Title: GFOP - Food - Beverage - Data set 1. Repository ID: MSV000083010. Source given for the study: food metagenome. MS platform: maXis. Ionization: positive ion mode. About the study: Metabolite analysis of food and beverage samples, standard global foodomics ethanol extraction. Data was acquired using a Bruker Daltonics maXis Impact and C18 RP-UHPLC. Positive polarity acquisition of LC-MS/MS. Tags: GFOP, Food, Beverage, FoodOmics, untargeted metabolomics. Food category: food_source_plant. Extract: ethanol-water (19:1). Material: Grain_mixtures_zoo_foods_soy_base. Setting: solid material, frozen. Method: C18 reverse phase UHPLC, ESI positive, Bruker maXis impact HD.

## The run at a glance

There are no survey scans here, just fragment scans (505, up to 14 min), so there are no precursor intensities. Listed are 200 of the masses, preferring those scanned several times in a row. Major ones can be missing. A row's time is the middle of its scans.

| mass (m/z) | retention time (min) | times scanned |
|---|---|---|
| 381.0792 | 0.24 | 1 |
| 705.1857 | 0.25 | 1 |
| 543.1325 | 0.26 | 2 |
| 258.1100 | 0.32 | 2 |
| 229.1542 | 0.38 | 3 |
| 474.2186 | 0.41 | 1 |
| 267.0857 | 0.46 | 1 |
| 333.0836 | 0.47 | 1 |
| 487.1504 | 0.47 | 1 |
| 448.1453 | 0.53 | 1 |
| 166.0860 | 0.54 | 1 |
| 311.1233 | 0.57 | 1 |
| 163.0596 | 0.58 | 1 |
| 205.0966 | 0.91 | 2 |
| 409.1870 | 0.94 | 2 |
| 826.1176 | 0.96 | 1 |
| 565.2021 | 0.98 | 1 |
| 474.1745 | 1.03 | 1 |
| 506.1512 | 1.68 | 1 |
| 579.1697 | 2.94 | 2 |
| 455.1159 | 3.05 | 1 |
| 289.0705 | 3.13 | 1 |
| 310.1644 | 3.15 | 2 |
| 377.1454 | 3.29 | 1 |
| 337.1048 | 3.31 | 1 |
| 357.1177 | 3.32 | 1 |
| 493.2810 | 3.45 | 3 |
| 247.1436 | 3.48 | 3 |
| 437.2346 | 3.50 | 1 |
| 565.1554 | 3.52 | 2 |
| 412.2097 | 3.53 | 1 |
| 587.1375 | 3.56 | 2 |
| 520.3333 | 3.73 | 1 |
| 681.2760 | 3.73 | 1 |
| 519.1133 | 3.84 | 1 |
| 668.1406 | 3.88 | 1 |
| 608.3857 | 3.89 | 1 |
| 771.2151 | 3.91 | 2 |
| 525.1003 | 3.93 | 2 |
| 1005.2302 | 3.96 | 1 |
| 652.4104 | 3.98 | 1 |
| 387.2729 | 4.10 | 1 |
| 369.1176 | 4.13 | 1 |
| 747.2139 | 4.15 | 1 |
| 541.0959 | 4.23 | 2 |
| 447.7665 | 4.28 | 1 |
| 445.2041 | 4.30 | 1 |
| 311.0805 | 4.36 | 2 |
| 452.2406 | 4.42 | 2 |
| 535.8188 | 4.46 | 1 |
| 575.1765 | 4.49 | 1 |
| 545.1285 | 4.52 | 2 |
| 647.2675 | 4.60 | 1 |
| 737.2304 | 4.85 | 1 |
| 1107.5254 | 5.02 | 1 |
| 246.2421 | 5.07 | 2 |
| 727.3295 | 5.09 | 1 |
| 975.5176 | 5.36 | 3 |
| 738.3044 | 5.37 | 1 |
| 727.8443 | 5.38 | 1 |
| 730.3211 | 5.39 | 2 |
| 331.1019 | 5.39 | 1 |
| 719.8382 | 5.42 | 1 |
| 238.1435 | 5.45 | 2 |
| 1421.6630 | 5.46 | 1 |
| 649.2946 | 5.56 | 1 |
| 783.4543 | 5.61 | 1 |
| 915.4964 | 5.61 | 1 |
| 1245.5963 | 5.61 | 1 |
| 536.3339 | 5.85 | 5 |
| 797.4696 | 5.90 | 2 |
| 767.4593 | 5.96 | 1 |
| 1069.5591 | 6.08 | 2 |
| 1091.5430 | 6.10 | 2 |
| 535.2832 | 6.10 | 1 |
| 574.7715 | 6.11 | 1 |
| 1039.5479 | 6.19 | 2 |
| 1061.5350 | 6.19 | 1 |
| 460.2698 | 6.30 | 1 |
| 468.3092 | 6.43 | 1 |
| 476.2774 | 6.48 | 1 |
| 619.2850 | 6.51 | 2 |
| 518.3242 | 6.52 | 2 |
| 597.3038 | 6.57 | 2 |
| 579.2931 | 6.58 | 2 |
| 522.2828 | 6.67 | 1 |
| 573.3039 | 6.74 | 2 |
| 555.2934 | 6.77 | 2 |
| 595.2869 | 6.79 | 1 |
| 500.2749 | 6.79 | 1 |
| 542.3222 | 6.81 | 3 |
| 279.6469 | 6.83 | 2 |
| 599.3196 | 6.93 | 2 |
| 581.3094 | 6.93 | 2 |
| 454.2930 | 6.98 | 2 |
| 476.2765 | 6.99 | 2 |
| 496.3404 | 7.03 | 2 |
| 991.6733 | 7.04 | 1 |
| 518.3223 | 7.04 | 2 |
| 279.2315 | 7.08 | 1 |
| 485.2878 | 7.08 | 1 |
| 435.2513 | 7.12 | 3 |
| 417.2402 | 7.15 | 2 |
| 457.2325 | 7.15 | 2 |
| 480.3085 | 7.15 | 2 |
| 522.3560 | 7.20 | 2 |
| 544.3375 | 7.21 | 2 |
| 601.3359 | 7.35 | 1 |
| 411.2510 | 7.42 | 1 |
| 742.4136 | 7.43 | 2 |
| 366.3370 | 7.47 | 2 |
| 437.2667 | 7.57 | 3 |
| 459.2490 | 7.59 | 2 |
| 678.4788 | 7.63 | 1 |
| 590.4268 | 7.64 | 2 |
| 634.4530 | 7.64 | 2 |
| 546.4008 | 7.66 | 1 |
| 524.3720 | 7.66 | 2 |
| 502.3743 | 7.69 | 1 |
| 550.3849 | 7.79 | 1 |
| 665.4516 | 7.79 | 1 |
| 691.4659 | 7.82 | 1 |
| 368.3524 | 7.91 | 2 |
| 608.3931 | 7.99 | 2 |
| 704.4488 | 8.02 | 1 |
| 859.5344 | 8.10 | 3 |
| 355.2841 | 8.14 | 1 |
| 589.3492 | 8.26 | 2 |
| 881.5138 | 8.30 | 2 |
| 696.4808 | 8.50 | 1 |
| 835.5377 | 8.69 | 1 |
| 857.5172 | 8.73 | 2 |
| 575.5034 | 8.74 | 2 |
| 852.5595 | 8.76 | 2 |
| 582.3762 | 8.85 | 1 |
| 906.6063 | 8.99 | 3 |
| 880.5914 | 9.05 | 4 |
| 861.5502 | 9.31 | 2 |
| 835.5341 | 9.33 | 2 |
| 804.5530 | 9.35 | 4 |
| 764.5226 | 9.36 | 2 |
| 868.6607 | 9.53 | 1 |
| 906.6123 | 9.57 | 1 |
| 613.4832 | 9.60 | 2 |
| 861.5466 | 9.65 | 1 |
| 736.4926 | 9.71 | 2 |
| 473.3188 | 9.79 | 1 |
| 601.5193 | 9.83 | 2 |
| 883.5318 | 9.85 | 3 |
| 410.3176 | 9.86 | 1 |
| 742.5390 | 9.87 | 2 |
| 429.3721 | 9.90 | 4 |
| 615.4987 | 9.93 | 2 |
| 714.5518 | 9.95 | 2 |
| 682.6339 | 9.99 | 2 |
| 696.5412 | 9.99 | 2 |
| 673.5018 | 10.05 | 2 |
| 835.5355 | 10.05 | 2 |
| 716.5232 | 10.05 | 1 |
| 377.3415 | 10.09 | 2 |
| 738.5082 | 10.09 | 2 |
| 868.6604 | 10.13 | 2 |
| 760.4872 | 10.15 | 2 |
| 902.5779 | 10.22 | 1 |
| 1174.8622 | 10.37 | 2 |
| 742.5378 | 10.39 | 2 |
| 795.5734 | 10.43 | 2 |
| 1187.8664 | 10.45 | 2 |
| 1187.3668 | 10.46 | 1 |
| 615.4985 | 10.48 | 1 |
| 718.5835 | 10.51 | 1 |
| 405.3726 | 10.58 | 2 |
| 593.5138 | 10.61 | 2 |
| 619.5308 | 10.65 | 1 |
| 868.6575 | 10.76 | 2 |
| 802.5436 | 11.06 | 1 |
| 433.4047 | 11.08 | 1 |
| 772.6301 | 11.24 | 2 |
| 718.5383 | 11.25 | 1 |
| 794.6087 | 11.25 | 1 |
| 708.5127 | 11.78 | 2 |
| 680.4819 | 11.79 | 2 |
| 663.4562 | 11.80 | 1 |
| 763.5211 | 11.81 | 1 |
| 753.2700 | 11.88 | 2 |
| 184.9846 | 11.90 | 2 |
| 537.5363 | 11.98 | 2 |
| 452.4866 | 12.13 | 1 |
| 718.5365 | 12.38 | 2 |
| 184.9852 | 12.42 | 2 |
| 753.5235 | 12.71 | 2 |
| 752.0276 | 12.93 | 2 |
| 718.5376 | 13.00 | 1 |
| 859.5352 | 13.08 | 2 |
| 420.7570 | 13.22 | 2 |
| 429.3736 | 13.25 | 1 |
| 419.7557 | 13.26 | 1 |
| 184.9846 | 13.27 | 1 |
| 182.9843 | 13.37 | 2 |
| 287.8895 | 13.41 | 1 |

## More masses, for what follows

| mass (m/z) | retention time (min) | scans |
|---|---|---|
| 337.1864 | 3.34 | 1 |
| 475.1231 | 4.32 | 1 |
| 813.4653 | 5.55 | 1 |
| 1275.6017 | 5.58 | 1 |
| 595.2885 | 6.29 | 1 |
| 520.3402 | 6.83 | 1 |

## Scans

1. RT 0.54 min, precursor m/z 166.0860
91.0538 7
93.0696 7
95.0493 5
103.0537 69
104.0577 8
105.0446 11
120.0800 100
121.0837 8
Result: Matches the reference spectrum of Phenylalanine. Formula C9H11NO2, ion [M+H]+, structure NC(Cc1ccccc1)C(=O)O. No standard was run, so an isomer is possible.
Assigned peaks:
m/z 91.0538 C7H7+ benzyl/tropylium
m/z 93.0696 C7H9+ from *Cc1ccccc1
m/z 95.0493 C6H7O+ (loss of C3H5NO)
m/z 103.0537 C8H7+ (loss of CH5NO2)
m/z 120.0800 C8H10N+ phenylalanine immonium

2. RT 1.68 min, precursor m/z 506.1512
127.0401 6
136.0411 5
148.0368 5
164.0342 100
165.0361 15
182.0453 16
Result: Likely DIBOA + O-Hex-Hex, O=C1C(OC2OC(CO)C(OC3OC(CO)C(O)C(O)C3O)C(O)C2O)Oc2ccccc2N1O or a close isomer (C20H27NO14, [M+H]+).
Candidates for C20H27NO14 [M+H]+, with the chance of each:
DIBOA + O-Hex-Hex, O=C1C(OC2OC(CO)C(OC3OC(CO)C(O)C(O)C3O)C(O)C2O)Oc2ccccc2N1O: 0.18
O=C1C(OC2OC(COC3OC(CO)C(O)C(O)C3O)C(O)C(O)C2O)Oc2ccccc2N1O (in silico): 0.04
other: 0.78
Assigned peaks:
m/z 164.0342 C8H6NO3+
m/z 182.0453 C8H8NO4+

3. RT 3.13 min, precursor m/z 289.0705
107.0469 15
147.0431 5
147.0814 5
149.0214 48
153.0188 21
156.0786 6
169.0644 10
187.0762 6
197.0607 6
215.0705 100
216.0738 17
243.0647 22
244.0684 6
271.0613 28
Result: Dihydrokaempferol, O=C1c2c(O)cc(O)cc2OC(c2ccc(O)cc2)C1O or a close isomer (C15H12O6, [M+H]+).
Candidates for C15H12O6 [M+H]+, with the chance of each:
Dihydrokaempferol, O=C1c2c(O)cc(O)cc2OC(c2ccc(O)cc2)C1O: 0.36
other: 0.64
Assigned peaks:
m/z 147.0431 C9H7O2+
m/z 153.0188 C7H5O4+
m/z 169.0644 C12H9O+
m/z 187.0762 C12H11O2+
m/z 215.0705 C13H11O3+ (loss of C2H2O3)
m/z 243.0647 C14H11O4+ (loss of CH2O2)
m/z 271.0613 C15H11O5+ (loss of H2O)

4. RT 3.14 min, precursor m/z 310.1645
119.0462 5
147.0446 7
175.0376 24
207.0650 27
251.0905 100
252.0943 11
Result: [M]+ of Sinapine (C16H24NO5); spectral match. COc1cc(C=CC(=O)OCC[N+](C)(C)C)cc(OC)c1O Stereochemistry is not determined.
Assigned peaks:
m/z 147.0446 C9H7O2+ coumaroyl acylium
m/z 207.0650 C11H11O4+ from *C(=O)C=Cc1cc(OC)c(O)c(OC)c1
m/z 251.0905 C13H15O5+ from *CCOC(=O)C=Cc1cc(OC)c(O)c(OC)c1

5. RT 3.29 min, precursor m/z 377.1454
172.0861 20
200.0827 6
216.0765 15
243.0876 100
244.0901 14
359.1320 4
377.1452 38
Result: Formula C17H20N4O6, ion [M+H]+. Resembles Riboflavin (Cc1cc2nc3c(=O)[nH]c(=O)nc-3n(CC(O)C(O)C(O)CO)c2cc1C) but not peak for peak; possibly an isomer.
Assigned peaks:
m/z 172.0861 C10H10N3+
m/z 243.0876 C12H11N4O2+
m/z 359.1320 C17H19N4O5+ (loss of H2O)
m/z 377.1452 precursor

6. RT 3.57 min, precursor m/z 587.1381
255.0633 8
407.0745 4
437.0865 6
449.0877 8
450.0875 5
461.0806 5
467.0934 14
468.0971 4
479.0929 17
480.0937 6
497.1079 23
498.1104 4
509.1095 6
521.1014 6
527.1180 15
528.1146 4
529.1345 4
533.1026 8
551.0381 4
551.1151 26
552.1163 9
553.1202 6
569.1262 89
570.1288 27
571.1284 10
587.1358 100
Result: Tentatively Schaftoside, O=c1cc(-c2ccc(O)cc2)oc2c(C3OCC(O)C(O)C3O)c(O)c(C3OC(CO)C(O)C(O)C3O)c(O)c12 (C26H28O14, [M+Na]+).
Candidates for C26H28O14 [M+Na]+, with the chance of each:
Schaftoside, O=c1cc(-c2ccc(O)cc2)oc2c(C3OCC(O)C(O)C3O)c(O)c(C3OC(CO)C(O)C(O)C3O)c(O)c12: 0.60
Isoschaftoside, O=c1cc(-c2ccc(O)cc2)oc2c(C3OC(CO)C(O)C(O)C3O)c(O)c(C3OCC(O)C(O)C3O)c(O)c12: 0.11
COc1ccc(-c2cc(=O)c3c(O)c(C4OCC(O)C(O)C4O)c(O)c(C4OCC(O)C(O)C4O)c3o2)cc1O: 0.03
other: 0.26
Assigned peaks:
m/z 407.0745 C20H16NaO8+
m/z 479.0929 C23H20NaO10+
m/z 497.1079 C25H21O11+
m/z 509.1095 C26H21O11+
m/z 529.1345 C26H25O12+
m/z 569.1262 C26H26NaO13+ (loss of H2O)
m/z 587.1358 precursor

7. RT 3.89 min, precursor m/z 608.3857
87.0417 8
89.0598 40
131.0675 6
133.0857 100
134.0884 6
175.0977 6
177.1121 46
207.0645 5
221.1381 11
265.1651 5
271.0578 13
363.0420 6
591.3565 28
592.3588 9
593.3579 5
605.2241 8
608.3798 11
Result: [M+NH4]+ of C26H54O14. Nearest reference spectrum HO-PEG13-OH, OCCOCCOCCOCCOCCOCCOCCOCCOCCOCCOCCOCCOCCO; the fit is partial, so an isomer is as likely.
Assigned peaks:
m/z 89.0598 C4H9O2+
m/z 133.0857 C6H13O3+
m/z 177.1121 C8H17O4+
m/z 221.1381 C10H21O5+
m/z 265.1651 C12H25O6+
m/z 608.3798 precursor

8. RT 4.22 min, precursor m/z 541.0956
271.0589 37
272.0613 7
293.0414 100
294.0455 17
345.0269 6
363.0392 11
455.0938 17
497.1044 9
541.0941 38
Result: Likely Malonylgenistin, O=C(O)CC(=O)OCC1OC(Oc2cc(O)c3c(=O)c(-c4ccc(O)cc4)coc3c2)C(O)C(O)C1O or a close isomer (C24H22O13, [M+Na]+).
Candidates for C24H22O13 [M+Na]+, with the chance of each:
Malonylgenistin, O=C(O)CC(=O)OCC1OC(Oc2cc(O)c3c(=O)c(-c4ccc(O)cc4)coc3c2)C(O)C(O)C1O: 0.23
O=C(O)CC(=O)OCC1OC(Oc2cc(O)c3c(=O)cc(-c4ccc(O)cc4)oc3c2)C(O)C(O)C1O: 0.16
other: 0.61
Assigned peaks:
m/z 293.0414 C15H10NaO5+
m/z 455.0938 C21H20NaO10+ (loss of C3H2O3)
m/z 497.1044 C23H22NaO11+ (loss of CO2)
m/z 541.0941 precursor

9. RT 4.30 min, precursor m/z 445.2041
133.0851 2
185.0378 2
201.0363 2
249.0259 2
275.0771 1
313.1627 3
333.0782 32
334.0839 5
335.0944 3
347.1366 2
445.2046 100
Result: [M+Na]+ of C19H34O10; a weak lead is 1-Octen-3-yl primeveroside, C=CC(CCCCC)OC1OC(COC2OCC(O)C(O)C2O)C(O)C(O)C1O or something close to it. Class: Fatty Acyls.
Candidates for C19H34O10 [M+Na]+, with the chance of each:
1-Octen-3-yl primeveroside, C=CC(CCCCC)OC1OC(COC2OCC(O)C(O)C2O)C(O)C(O)C1O: 0.33
other: 0.67
Assigned peaks:
m/z 133.0851 C6H13O3+
m/z 201.0363 C6H10NaO6+
m/z 275.0771 C11H15O8+
m/z 313.1627 C14H26NaO6+
m/z 333.0782 C11H18NaO10+
m/z 445.2046 precursor

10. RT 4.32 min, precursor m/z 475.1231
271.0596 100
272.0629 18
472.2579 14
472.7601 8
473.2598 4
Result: [M+H]+ of C23H22O11; a weak lead is Apigenin 7-O-(6''-O-acetylglucoside), CC(=O)OCC1OC(Oc2cc(O)c3c(=O)cc(-c4ccc(O)cc4)oc3c2)C(O)C(O)C1O or something close to it.
Assigned peaks:
m/z 271.0596 C15H11O5+

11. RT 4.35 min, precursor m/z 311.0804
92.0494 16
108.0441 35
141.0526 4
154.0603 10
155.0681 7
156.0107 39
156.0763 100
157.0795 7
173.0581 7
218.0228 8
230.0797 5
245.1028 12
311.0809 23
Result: Likely Sulfadimethoxine, COc1cc(NS(=O)(=O)c2ccc(N)cc2)nc(OC)n1 (C12H14N4O4S, [M+H]+).
Candidates for C12H14N4O4S [M+H]+, with the chance of each:
Sulfadimethoxine, COc1cc(NS(=O)(=O)c2ccc(N)cc2)nc(OC)n1: 0.79
sulphamoprine, COc1cc(OC)nc(NS(=O)(=O)c2ccc(N)cc2)n1: 0.09
Sulfadoxine, COc1ncnc(NS(=O)(=O)c2ccc(N)cc2)c1OC: 0.05
other: 0.07
Assigned peaks:
m/z 92.0494 C6H6N+ from *c1ccc(N)cc1
m/z 108.0441 C6H6NO+
m/z 154.0603 C6H8N3O2+ from *Nc1cc(OC)nc(OC)n1
m/z 156.0107 C6H6NO2S+ from *S(=O)(=O)c1ccc(N)cc1
m/z 156.0763 C6H10N3O2+ from *Nc1cc(OC)nc(OC)n1
m/z 218.0228 C6H8N3O4S+ from *S(=O)(=O)Nc1cc(OC)nc(OC)n1
m/z 245.1028 C12H13N4O2+ (loss of H2O2S)
m/z 311.0809 precursor

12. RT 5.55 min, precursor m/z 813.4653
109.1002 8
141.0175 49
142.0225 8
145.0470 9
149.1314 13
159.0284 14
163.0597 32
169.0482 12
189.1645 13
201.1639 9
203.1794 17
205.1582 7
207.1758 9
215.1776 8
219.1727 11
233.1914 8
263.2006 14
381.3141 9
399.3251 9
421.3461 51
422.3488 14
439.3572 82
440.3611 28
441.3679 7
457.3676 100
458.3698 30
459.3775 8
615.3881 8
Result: [M+H]+ of C42H68O15; a weak lead is Kudzusaponin SA1, CC1(C)CC2C3=CCC4C5(C)CCC(OC6OC(C(=O)O)C(O)C(O)C6OC6OC(CO)C(O)C(O)C6O)C(C)(CO)C5CCC4(C)C3(C)CCC2(C)C(O)C1O or something close to it.
Candidates for C42H68O15 [M+H]+, with the chance of each:
Kudzusaponin SA1, CC1(C)CC2C3=CCC4C5(C)CCC(OC6OC(C(=O)O)C(O)C(O)C6OC6OC(CO)C(O)C(O)C6O)C(C)(CO)C5CCC4(C)C3(C)CCC2(C)C(O)C1O: 0.35
CC1(CO)CCC2(CO)C(O)CC3(C)C(=CCC4C5(C)CCC(OC6OC(C(=O)O)C(O)C(OC7OC(CO)C(O)C(O)C7O)C6O)C(C)(C)C5CCC43C)C2C1: 0.04
CC1(CO)CC(O)C2(C)CCC3(C)C(=CCC4C5(C)CCC(OC6OC(C(=O)O)C(O)C(O)C6OC6OC(CO)C(O)C(O)C6O)C(C)(CO)C5CCC43C)C2C1: 0.04
other: 0.57
Assigned peaks:
m/z 109.1002 C8H13+
m/z 141.0175 C6H5O4+
m/z 149.1314 C11H17+
m/z 159.0284 C6H7O5+
m/z 163.0597 C6H11O5+
m/z 169.0482 C8H9O4+
m/z 189.1645 C14H21+
m/z 201.1639 C15H21+
m/z 203.1794 C15H23+
m/z 205.1582 C14H21O+
m/z 215.1776 C16H23+
m/z 219.1727 C15H23O+
m/z 263.2006 C17H27O2+
m/z 381.3141 C27H41O+
m/z 399.3251 C27H43O2+
m/z 421.3461 C30H45O+
m/z 439.3572 C30H47O2+
m/z 457.3676 C30H49O3+
m/z 615.3881 C36H55O8+

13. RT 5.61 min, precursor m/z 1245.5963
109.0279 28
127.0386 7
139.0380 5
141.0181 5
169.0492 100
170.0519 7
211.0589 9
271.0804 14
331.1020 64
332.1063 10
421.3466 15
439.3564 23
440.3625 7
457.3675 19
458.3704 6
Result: [M+H]+ of C60H92O27; a weak lead is Soyasaponin Ah, CC(=O)OCC1OC(OC2C(O)COC(OC3C(O)C(C)(C)CC4C5=CCC6C7(C)CCC(OC8OC(C(=O)O)C(O)C(O)C8OC8OCC(O)C(O)C8O)C(C)(CO)C7CCC6(C)C5(C)CCC43C)C2O)C(OC(C)=O)C(OC(C)=O)C1OC(C)=O or something close to it. Class: Prenol lipids.
Assigned peaks:
m/z 109.0279 C6H5O2+
m/z 127.0386 C6H7O3+
m/z 139.0380 C7H7O3+
m/z 141.0181 C6H5O4+
m/z 169.0492 C8H9O4+
m/z 211.0589 C10H11O5+
m/z 271.0804 C12H15O7+
m/z 331.1020 C14H19O9+
m/z 421.3466 C30H45O+
m/z 439.3564 C30H47O2+
m/z 457.3675 C30H49O3+

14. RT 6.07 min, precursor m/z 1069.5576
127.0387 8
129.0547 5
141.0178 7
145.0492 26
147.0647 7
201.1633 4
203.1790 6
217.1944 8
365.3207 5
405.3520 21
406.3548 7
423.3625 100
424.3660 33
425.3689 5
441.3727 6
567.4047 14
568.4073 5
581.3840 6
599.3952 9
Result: Likely Soyasaponin bg, CC1=C(O)C(=O)CC(OC2CC(C)(C)CC3C4=CCC5C6(C)CCC(OC7OC(C(=O)O)C(O)C(O)C7OC7OC(CO)C(O)C(O)C7OC7OC(C)C(O)C(O)C7O)C(C)(CO)C6CCC5(C)C4(C)CCC23C)O1 or a close isomer (C54H84O21, [M+H]+).
Assigned peaks:
m/z 127.0387 C6H7O3+
m/z 129.0547 C6H9O3+
m/z 141.0178 C6H5O4+
m/z 145.0492 C6H9O4+
m/z 147.0647 C6H11O4+
m/z 201.1633 C15H21+
m/z 203.1790 C15H23+
m/z 217.1944 C16H25+
m/z 365.3207 C27H41+
m/z 405.3520 C30H45+
m/z 423.3625 C30H47O+
m/z 441.3727 C30H49O2+

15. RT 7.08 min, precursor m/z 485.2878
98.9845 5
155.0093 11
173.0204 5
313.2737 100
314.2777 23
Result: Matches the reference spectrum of LPG 16:0: C22H45O9P, ion [M+H]+. Branching and the place of the chain on the backbone are not determined.
Assigned peaks:
m/z 155.0093 C3H8O5P+
m/z 173.0204 C3H10O6P+
m/z 313.2737 C19H37O3+

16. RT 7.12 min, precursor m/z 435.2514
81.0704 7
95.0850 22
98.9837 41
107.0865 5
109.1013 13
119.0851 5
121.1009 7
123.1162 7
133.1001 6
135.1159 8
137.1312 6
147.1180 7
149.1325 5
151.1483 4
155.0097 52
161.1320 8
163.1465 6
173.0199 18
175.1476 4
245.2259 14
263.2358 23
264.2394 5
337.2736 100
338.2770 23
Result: A weak lead: LPA 18:2, C21H39O7P, [M+H]+.
Assigned peaks:
m/z 81.0704 C6H9+
m/z 95.0850 C7H11+
m/z 98.9837 H4O4P+
m/z 109.1013 C8H13+
m/z 119.0851 C9H11+
m/z 121.1009 C9H13+
m/z 123.1162 C9H15+
m/z 133.1001 C10H13+
m/z 135.1159 C10H15+
m/z 137.1312 C10H17+
m/z 149.1325 C11H17+
m/z 151.1483 C11H19+
m/z 155.0097 C3H8O5P+
m/z 161.1320 C12H17+
m/z 173.0199 C3H10O6P+
m/z 175.1476 C13H19+
m/z 245.2259 C18H29+
m/z 263.2358 C18H31O+
m/z 337.2736 C21H37O3+ (loss of H3PO4)

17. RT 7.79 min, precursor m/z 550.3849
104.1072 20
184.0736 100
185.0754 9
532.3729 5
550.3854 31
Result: Lipid: LPC 20:1 (C28H56NO7P, [M+H]+). The chain is known only by its carbons and double bonds.
Assigned peaks:
m/z 104.1072 C5H14NO+
m/z 184.0736 C5H15NO4P+
m/z 532.3729 C28H55NO6P+ (loss of H2O)
m/z 550.3854 precursor

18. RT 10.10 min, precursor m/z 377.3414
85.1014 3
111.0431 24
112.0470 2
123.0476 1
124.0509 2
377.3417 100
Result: Likely 5-Nonadecylresorcinol, CCCCCCCCCCCCCCCCCCCc1cc(O)cc(O)c1 or a close isomer (C25H44O2, [M+H]+).
Assigned peaks:
m/z 85.1014 C6H13+
m/z 111.0431 C6H7O2+
m/z 377.3417 precursor

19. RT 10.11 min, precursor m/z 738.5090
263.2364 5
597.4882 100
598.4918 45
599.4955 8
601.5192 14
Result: Fragments are those of a phosphatidylethanolamine. Mass fits PE 36:5, C41H72NO8P, as [M+H]+. Sum composition; the individual chains are not resolved.
Assigned peaks:
m/z 263.2364 C18H31O+
m/z 597.4882 C39H65O4+
m/z 601.5192 C39H69O4+

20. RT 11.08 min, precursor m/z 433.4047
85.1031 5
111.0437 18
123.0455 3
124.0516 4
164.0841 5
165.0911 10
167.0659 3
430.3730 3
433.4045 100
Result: [M+H]+ of C29H52O2; a weak lead is 5-Tricosyl-1,3-benzenediol, CCCCCCCCCCCCCCCCCCCCCCCc1cc(O)cc(O)c1 or something close to it. A better scan would help confirm this.
Assigned peaks:
m/z 111.0437 C6H7O2+
m/z 124.0516 C7H8O2+•
m/z 165.0911 C10H13O2+
m/z 433.4045 precursor

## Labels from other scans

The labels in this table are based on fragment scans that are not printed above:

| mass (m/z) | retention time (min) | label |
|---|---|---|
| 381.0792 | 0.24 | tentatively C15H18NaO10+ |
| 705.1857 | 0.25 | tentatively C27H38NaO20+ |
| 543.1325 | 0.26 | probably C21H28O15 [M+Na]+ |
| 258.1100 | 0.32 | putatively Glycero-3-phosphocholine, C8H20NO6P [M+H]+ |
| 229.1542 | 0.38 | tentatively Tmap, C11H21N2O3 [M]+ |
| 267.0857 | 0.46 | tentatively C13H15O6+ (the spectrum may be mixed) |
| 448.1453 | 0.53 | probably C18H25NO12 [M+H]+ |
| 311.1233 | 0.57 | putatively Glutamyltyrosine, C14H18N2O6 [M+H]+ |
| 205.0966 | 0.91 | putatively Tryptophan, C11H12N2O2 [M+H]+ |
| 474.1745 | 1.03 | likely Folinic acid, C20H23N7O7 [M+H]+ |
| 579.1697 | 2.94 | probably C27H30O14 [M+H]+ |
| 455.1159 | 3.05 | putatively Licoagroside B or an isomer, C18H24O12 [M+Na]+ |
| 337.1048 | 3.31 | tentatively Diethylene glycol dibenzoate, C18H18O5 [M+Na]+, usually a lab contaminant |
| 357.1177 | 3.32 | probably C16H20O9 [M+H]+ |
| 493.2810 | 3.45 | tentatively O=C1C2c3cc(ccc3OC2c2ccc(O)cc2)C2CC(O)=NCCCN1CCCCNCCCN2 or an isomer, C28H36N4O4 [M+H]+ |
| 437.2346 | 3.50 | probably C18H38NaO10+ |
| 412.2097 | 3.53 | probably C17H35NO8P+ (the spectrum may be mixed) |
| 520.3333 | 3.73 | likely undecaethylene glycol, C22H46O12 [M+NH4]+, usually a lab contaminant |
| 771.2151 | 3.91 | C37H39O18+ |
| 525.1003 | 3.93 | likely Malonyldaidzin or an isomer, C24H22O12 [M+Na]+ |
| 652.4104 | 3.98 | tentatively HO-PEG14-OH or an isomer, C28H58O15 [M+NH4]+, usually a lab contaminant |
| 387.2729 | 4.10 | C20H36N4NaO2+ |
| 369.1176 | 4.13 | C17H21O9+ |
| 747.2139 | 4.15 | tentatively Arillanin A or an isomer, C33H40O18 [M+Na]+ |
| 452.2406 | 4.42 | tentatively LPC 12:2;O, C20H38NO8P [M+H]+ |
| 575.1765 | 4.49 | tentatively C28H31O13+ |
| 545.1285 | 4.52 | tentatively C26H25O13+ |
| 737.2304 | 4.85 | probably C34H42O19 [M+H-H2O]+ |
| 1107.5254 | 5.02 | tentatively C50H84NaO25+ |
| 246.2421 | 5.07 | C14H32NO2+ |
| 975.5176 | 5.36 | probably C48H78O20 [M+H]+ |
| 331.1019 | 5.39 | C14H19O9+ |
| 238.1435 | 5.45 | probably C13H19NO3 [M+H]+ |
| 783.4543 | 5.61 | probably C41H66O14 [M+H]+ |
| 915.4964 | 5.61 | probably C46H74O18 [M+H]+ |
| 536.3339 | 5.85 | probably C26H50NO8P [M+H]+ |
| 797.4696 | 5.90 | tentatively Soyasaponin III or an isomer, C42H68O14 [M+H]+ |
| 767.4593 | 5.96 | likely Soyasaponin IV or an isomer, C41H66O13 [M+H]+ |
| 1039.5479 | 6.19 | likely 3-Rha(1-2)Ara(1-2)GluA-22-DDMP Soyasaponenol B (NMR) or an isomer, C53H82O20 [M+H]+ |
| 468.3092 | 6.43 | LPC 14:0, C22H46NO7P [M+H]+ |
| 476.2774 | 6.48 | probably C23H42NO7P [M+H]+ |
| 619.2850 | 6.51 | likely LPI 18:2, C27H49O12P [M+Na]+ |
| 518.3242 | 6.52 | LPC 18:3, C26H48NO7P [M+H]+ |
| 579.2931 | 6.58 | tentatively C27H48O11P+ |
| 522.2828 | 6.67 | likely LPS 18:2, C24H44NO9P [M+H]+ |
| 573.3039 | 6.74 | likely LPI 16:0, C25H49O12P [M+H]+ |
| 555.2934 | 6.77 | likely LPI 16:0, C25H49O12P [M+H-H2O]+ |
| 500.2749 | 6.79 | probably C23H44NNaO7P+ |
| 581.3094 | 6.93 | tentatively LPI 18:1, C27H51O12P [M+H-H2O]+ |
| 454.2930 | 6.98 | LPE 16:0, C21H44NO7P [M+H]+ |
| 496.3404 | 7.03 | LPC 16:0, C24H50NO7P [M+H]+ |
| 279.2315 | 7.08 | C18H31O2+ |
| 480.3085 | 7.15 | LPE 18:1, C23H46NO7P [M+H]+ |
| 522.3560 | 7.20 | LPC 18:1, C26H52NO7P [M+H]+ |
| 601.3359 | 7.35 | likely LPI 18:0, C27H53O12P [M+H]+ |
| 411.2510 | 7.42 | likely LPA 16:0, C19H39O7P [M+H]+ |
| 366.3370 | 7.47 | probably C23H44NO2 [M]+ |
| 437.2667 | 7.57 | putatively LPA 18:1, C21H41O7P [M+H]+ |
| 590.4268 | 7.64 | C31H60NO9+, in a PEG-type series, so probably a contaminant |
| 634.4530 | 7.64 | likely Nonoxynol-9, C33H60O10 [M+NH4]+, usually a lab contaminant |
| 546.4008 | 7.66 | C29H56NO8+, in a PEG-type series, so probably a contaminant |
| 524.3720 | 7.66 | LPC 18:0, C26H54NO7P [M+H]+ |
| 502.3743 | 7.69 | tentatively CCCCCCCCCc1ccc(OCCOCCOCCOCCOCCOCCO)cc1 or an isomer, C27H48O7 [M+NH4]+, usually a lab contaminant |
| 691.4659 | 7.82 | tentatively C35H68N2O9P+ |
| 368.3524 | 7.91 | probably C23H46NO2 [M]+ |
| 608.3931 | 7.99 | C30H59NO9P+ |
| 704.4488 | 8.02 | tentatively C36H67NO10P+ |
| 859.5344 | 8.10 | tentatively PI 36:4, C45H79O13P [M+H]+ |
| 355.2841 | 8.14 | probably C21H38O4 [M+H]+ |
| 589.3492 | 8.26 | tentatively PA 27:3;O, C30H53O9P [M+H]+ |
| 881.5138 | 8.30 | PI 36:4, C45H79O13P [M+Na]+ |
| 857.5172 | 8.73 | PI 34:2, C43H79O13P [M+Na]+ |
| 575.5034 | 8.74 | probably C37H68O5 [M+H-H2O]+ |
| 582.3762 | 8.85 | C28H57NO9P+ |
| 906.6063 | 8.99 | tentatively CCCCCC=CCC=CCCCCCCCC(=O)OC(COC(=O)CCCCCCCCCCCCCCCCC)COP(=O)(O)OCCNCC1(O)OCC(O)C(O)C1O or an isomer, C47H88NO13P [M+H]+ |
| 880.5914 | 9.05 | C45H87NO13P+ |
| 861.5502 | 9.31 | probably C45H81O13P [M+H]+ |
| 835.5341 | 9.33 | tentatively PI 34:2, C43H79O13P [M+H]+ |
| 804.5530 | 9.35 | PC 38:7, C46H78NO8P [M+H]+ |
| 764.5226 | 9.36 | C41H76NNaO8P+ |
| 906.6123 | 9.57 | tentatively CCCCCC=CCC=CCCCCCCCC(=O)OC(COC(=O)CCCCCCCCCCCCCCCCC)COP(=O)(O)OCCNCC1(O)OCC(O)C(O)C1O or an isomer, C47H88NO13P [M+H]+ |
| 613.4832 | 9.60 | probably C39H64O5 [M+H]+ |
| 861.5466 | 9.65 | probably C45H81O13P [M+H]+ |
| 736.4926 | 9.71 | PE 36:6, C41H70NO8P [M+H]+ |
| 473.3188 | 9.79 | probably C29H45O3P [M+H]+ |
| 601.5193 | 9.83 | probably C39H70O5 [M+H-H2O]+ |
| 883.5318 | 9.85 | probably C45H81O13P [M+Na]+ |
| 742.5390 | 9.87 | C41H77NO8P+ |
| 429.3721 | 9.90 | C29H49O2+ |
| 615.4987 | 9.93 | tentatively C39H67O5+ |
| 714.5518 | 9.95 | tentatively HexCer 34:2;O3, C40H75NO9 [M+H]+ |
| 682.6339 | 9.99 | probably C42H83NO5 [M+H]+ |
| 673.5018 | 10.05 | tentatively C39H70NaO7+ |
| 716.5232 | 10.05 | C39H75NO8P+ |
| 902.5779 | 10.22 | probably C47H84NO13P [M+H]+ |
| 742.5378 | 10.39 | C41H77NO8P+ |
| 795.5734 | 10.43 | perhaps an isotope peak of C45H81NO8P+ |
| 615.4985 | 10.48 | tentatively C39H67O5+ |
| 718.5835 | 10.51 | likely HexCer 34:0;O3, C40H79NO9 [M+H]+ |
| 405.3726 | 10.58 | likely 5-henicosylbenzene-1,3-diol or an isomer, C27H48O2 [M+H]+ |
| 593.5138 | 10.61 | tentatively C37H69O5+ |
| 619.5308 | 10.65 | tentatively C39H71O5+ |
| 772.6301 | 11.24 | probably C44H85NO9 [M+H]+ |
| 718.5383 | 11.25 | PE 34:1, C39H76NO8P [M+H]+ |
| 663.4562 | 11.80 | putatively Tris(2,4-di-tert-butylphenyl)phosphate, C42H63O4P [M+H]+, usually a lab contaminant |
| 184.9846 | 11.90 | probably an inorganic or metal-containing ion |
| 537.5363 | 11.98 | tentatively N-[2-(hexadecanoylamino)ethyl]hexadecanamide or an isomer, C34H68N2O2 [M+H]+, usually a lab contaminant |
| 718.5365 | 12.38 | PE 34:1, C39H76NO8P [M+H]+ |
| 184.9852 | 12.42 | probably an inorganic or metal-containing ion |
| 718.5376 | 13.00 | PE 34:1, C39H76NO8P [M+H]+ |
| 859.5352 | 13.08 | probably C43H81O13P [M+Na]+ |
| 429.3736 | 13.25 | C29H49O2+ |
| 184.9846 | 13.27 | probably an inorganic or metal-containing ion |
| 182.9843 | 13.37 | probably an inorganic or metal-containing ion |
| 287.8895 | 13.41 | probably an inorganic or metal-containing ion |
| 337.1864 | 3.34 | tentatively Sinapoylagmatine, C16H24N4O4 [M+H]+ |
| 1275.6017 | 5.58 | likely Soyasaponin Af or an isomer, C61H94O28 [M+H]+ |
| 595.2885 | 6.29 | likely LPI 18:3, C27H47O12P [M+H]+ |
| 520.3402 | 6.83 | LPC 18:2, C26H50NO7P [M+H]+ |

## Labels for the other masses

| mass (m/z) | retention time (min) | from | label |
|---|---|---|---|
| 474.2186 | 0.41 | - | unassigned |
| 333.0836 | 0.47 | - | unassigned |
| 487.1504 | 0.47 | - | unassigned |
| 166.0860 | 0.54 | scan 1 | putatively Phenylalanine, C9H11NO2 [M+H]+ |
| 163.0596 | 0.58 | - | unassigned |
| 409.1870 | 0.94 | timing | probably [2M+H]+ of the molecule that gives 205.0966 (putatively Tryptophan) |
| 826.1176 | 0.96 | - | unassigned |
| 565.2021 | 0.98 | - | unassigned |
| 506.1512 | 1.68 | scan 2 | likely DIBOA + O-Hex-Hex or an isomer, C20H27NO14 [M+H]+ |
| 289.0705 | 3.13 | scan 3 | Dihydrokaempferol or an isomer, C15H12O6 [M+H]+ |
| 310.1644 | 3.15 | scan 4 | putatively Sinapine, C16H24NO5 [M]+ |
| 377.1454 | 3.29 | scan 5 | tentatively Riboflavin or an isomer, C17H20N4O6 [M+H]+ |
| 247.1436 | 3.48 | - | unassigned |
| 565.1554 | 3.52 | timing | probably [M+H]+ of the molecule that gives 587.1375 (tentatively Schaftoside) |
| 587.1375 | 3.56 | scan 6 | tentatively Schaftoside, C26H28O14 [M+Na]+ |
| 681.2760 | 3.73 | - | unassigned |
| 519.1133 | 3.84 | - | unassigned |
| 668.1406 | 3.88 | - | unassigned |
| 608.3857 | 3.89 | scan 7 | tentatively HO-PEG13-OH or an isomer, C26H54O14 [M+NH4]+, usually a lab contaminant |
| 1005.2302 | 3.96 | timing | probably [2M+H]+ of the molecule that gives 525.1003 (likely Malonyldaidzin or an isomer) |
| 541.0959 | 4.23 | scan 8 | likely Malonylgenistin or an isomer, C24H22O13 [M+Na]+ |
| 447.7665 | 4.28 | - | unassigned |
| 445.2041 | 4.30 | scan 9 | tentatively 1-Octen-3-yl primeveroside or an isomer, C19H34O10 [M+Na]+ |
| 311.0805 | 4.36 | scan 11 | likely Sulfadimethoxine, C12H14N4O4S [M+H]+, often an added standard |
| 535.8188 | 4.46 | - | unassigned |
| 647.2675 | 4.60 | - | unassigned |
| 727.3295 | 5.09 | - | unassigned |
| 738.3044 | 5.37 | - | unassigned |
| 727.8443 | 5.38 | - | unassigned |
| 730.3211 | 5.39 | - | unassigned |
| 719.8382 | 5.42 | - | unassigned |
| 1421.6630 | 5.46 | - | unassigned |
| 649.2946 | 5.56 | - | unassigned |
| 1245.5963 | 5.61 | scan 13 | tentatively Soyasaponin Ah or an isomer, C60H92O27 [M+H]+ |
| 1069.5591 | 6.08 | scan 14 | likely Soyasaponin bg or an isomer, C54H84O21 [M+H]+ |
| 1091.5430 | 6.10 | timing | probably [M+Na]+ of the molecule that gives 1069.5591 (likely Soyasaponin bg or an isomer) |
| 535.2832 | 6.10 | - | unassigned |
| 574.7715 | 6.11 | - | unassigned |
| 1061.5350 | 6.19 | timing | probably [M+Na]+ of the molecule that gives 1039.5479 (C53H82O20) |
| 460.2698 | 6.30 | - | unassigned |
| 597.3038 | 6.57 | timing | probably [M+H]+ of the molecule that gives 619.2850 (likely LPI 18:2) |
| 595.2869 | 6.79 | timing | probably [M+Na]+ of the molecule that gives 573.3039 (likely LPI 16:0) |
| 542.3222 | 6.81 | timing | probably [M+Na]+ of the molecule that gives 520.3402 (LPC 18:2) |
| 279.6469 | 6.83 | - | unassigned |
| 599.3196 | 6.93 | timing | probably [M+H]+ of the molecule that gives 581.3094 (tentatively LPI 18:1) |
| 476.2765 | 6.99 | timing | probably [M+Na]+ of the molecule that gives 454.2930 (LPE 16:0) |
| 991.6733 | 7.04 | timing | probably [2M+H]+ of the molecule that gives 496.3404 (LPC 16:0) |
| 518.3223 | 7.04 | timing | probably [M+Na]+ of the molecule that gives 496.3404 (LPC 16:0) |
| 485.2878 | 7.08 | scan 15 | putatively LPG 16:0, C22H45O9P [M+H]+ |
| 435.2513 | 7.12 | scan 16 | tentatively LPA 18:2, C21H39O7P [M+H]+ |
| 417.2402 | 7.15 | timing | probably [M+H-H2O]+ of the molecule that gives 435.2513 (tentatively LPA 18:2) |
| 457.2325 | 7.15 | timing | probably [M+Na]+ of the molecule that gives 435.2513 (tentatively LPA 18:2) |
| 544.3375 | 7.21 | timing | probably [M+Na]+ of the molecule that gives 522.3560 (LPC 18:1) |
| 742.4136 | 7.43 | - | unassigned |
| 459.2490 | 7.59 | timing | probably [M+Na]+ of the molecule that gives 437.2667 (putatively LPA 18:1) |
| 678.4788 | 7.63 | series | probably a PEG-type polymer or detergent, in a series 44.026 Da apart in neutral mass |
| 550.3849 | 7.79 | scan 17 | LPC 20:1, C28H56NO7P [M+H]+ |
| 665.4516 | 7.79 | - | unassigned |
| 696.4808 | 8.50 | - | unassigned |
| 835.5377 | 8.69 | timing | probably [M+H]+ of the molecule that gives 857.5172 (PI 34:2) |
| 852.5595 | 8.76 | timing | probably [M+NH4]+ of the molecule that gives 857.5172 (PI 34:2) |
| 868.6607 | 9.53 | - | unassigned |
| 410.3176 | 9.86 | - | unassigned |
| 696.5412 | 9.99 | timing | probably [M+H-H2O]+ of the molecule that gives 714.5518 (tentatively HexCer 34:2;O3) |
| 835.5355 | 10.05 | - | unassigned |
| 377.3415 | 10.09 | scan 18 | likely 5-Nonadecylresorcinol or an isomer, C25H44O2 [M+H]+ |
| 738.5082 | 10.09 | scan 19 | PE 36:5, C41H72NO8P [M+H]+ |
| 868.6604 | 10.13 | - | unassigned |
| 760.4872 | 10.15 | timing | probably [M+Na]+ of the molecule that gives 738.5082 (PE 36:5) |
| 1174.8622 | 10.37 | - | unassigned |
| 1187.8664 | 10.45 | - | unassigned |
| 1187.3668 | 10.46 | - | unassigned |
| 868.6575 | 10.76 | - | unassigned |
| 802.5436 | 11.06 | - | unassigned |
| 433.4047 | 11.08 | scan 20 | tentatively 5-Tricosyl-1,3-benzenediol or an isomer, C29H52O2 [M+H]+ |
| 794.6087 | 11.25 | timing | probably [M+Na]+ of the molecule that gives 772.6301 (C44H85NO9) |
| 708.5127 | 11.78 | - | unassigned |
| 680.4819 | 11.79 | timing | probably [M+NH4]+ of the molecule that gives 663.4562 (putatively Tris(2,4-di-tert-butylphenyl)phosphate), usually a lab contaminant |
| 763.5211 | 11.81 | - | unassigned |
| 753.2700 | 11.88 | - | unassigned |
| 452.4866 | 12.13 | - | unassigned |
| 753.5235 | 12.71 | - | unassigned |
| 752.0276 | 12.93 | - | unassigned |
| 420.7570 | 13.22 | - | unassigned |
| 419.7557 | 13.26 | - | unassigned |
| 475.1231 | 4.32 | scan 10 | tentatively Apigenin 7-O-(6''-O-acetylglucoside) or an isomer, C23H22O11 [M+H]+ |
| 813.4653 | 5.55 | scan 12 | tentatively Kudzusaponin SA1 or an isomer, C42H68O15 [M+H]+ |

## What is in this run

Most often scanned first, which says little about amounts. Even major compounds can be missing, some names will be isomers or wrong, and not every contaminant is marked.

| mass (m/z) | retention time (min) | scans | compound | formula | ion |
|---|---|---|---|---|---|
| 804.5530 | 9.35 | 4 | PC 38:7 | C46H78NO8P | [M+H]+ |
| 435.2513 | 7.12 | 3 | tentatively LPA 18:2 | C21H39O7P | [M+H]+ |
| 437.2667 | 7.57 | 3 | putatively LPA 18:1 | C21H41O7P | [M+H]+ |
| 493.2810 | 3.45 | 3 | tentatively O=C1C2c3cc(ccc3OC2c2ccc(O)cc2)C2CC(O)=NCCCN1CCCCNCCCN2 or an isomer | C28H36N4O4 | [M+H]+ |
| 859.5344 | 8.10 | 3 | tentatively PI 36:4 | C45H79O13P | [M+H]+ |
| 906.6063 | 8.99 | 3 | tentatively CCCCCC=CCC=CCCCCCCCC(=O)OC(COC(=O)CCCCCCCCCCCCCCCCC)COP(=O)(O)OCCNCC1(O)OCC(O)C(O)C1O or an isomer | C47H88NO13P | [M+H]+ |
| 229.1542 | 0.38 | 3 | tentatively Tmap | C11H21N2O3 | [M]+ |
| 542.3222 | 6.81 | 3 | LPC 18:2 | C26H50NO7P | probably [M+Na]+ |
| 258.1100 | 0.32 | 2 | putatively Glycero-3-phosphocholine | C8H20NO6P | [M+H]+ |
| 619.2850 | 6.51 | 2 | likely LPI 18:2 | C27H49O12P | [M+Na]+ |
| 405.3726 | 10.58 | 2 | likely 5-henicosylbenzene-1,3-diol or an isomer | C27H48O2 | [M+H]+ |
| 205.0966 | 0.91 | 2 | putatively Tryptophan | C11H12N2O2 | [M+H]+ |
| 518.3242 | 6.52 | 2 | LPC 18:3 | C26H48NO7P | [M+H]+ |
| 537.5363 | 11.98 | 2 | tentatively N-[2-(hexadecanoylamino)ethyl]hexadecanamide or an isomer, usually a lab contaminant | C34H68N2O2 | [M+H]+ |
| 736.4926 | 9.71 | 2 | PE 36:6 | C41H70NO8P | [M+H]+ |
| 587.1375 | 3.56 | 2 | tentatively Schaftoside | C26H28O14 | [M+Na]+ |
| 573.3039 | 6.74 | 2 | likely LPI 16:0 | C25H49O12P | [M+H]+ |
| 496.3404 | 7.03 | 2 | LPC 16:0 | C24H50NO7P | [M+H]+ |
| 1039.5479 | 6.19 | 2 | likely 3-Rha(1-2)Ara(1-2)GluA-22-DDMP Soyasaponenol B (NMR) or an isomer | C53H82O20 | [M+H]+ |
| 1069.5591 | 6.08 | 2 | likely Soyasaponin bg or an isomer | C54H84O21 | [M+H]+ |
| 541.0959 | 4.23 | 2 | likely Malonylgenistin or an isomer | C24H22O13 | [M+Na]+ |
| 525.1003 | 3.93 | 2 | likely Malonyldaidzin or an isomer | C24H22O12 | [M+Na]+ |
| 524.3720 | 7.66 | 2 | LPC 18:0 | C26H54NO7P | [M+H]+ |
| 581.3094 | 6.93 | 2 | tentatively LPI 18:1 | C27H51O12P | [M+H-H2O]+ |
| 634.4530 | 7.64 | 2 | likely Nonoxynol-9, usually a lab contaminant | C33H60O10 | [M+NH4]+ |
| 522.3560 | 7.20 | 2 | LPC 18:1 | C26H52NO7P | [M+H]+ |
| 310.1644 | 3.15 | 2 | putatively Sinapine | C16H24NO5 | [M]+ |
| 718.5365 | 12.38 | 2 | PE 34:1 | C39H76NO8P | [M+H]+ |
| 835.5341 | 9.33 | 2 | tentatively PI 34:2 | C43H79O13P | [M+H]+ |
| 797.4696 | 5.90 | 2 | tentatively Soyasaponin III or an isomer | C42H68O14 | [M+H]+ |
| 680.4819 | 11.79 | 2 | putatively Tris(2,4-di-tert-butylphenyl)phosphate, usually a lab contaminant | C42H63O4P | probably [M+NH4]+ |
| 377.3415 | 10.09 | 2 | likely 5-Nonadecylresorcinol or an isomer | C25H44O2 | [M+H]+ |
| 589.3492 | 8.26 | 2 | tentatively PA 27:3;O | C30H53O9P | [M+H]+ |
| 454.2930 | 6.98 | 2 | LPE 16:0 | C21H44NO7P | [M+H]+ |
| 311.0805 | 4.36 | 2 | likely Sulfadimethoxine, often an added standard | C12H14N4O4S | [M+H]+ |
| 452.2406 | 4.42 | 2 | tentatively LPC 12:2;O | C20H38NO8P | [M+H]+ |
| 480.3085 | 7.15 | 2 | LPE 18:1 | C23H46NO7P | [M+H]+ |
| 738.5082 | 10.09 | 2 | PE 36:5 | C41H72NO8P | [M+H]+ |
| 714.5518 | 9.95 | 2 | tentatively HexCer 34:2;O3 | C40H75NO9 | [M+H]+ |
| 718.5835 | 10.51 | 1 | likely HexCer 34:0;O3 | C40H79NO9 | [M+H]+ |
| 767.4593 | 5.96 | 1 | likely Soyasaponin IV or an isomer | C41H66O13 | [M+H]+ |
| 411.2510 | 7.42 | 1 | likely LPA 16:0 | C19H39O7P | [M+H]+ |
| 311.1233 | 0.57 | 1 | putatively Glutamyltyrosine | C14H18N2O6 | [M+H]+ |
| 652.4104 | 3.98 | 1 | tentatively HO-PEG14-OH or an isomer, usually a lab contaminant | C28H58O15 | [M+NH4]+ |
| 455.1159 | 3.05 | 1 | putatively Licoagroside B or an isomer | C18H24O12 | [M+Na]+ |
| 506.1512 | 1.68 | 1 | likely DIBOA + O-Hex-Hex or an isomer | C20H27NO14 | [M+H]+ |
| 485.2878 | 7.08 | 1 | putatively LPG 16:0 | C22H45O9P | [M+H]+ |
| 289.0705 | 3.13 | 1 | Dihydrokaempferol or an isomer | C15H12O6 | [M+H]+ |
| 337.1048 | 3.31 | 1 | tentatively Diethylene glycol dibenzoate, usually a lab contaminant | C18H18O5 | [M+Na]+ |
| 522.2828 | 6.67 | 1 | likely LPS 18:2 | C24H44NO9P | [M+H]+ |
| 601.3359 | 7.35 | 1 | likely LPI 18:0 | C27H53O12P | [M+H]+ |
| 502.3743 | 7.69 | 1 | tentatively CCCCCCCCCc1ccc(OCCOCCOCCOCCOCCOCCO)cc1 or an isomer, usually a lab contaminant | C27H48O7 | [M+NH4]+ |
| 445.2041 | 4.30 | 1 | tentatively 1-Octen-3-yl primeveroside or an isomer | C19H34O10 | [M+Na]+ |
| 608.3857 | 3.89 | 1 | tentatively HO-PEG13-OH or an isomer, usually a lab contaminant | C26H54O14 | [M+NH4]+ |
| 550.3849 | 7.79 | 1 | LPC 20:1 | C28H56NO7P | [M+H]+ |
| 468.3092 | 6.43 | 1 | LPC 14:0 | C22H46NO7P | [M+H]+ |
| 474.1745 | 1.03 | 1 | likely Folinic acid | C20H23N7O7 | [M+H]+ |
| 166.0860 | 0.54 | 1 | putatively Phenylalanine | C9H11NO2 | [M+H]+ |
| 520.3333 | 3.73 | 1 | likely undecaethylene glycol, usually a lab contaminant | C22H46O12 | [M+NH4]+ |
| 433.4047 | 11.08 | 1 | tentatively 5-Tricosyl-1,3-benzenediol or an isomer | C29H52O2 | [M+H]+ |
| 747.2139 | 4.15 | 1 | tentatively Arillanin A or an isomer | C33H40O18 | [M+Na]+ |
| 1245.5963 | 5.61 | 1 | tentatively Soyasaponin Ah or an isomer | C60H92O27 | [M+H]+ |
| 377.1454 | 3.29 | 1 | tentatively Riboflavin or an isomer | C17H20N4O6 | [M+H]+ |
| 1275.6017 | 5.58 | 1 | likely Soyasaponin Af or an isomer | C61H94O28 | [M+H]+ |
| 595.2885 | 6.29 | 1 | likely LPI 18:3 | C27H47O12P | [M+H]+ |
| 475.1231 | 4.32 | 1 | tentatively Apigenin 7-O-(6''-O-acetylglucoside) or an isomer | C23H22O11 | [M+H]+ |
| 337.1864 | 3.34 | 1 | tentatively Sinapoylagmatine | C16H24N4O4 | [M+H]+ |
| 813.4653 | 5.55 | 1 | tentatively Kudzusaponin SA1 or an isomer | C42H68O15 | [M+H]+ |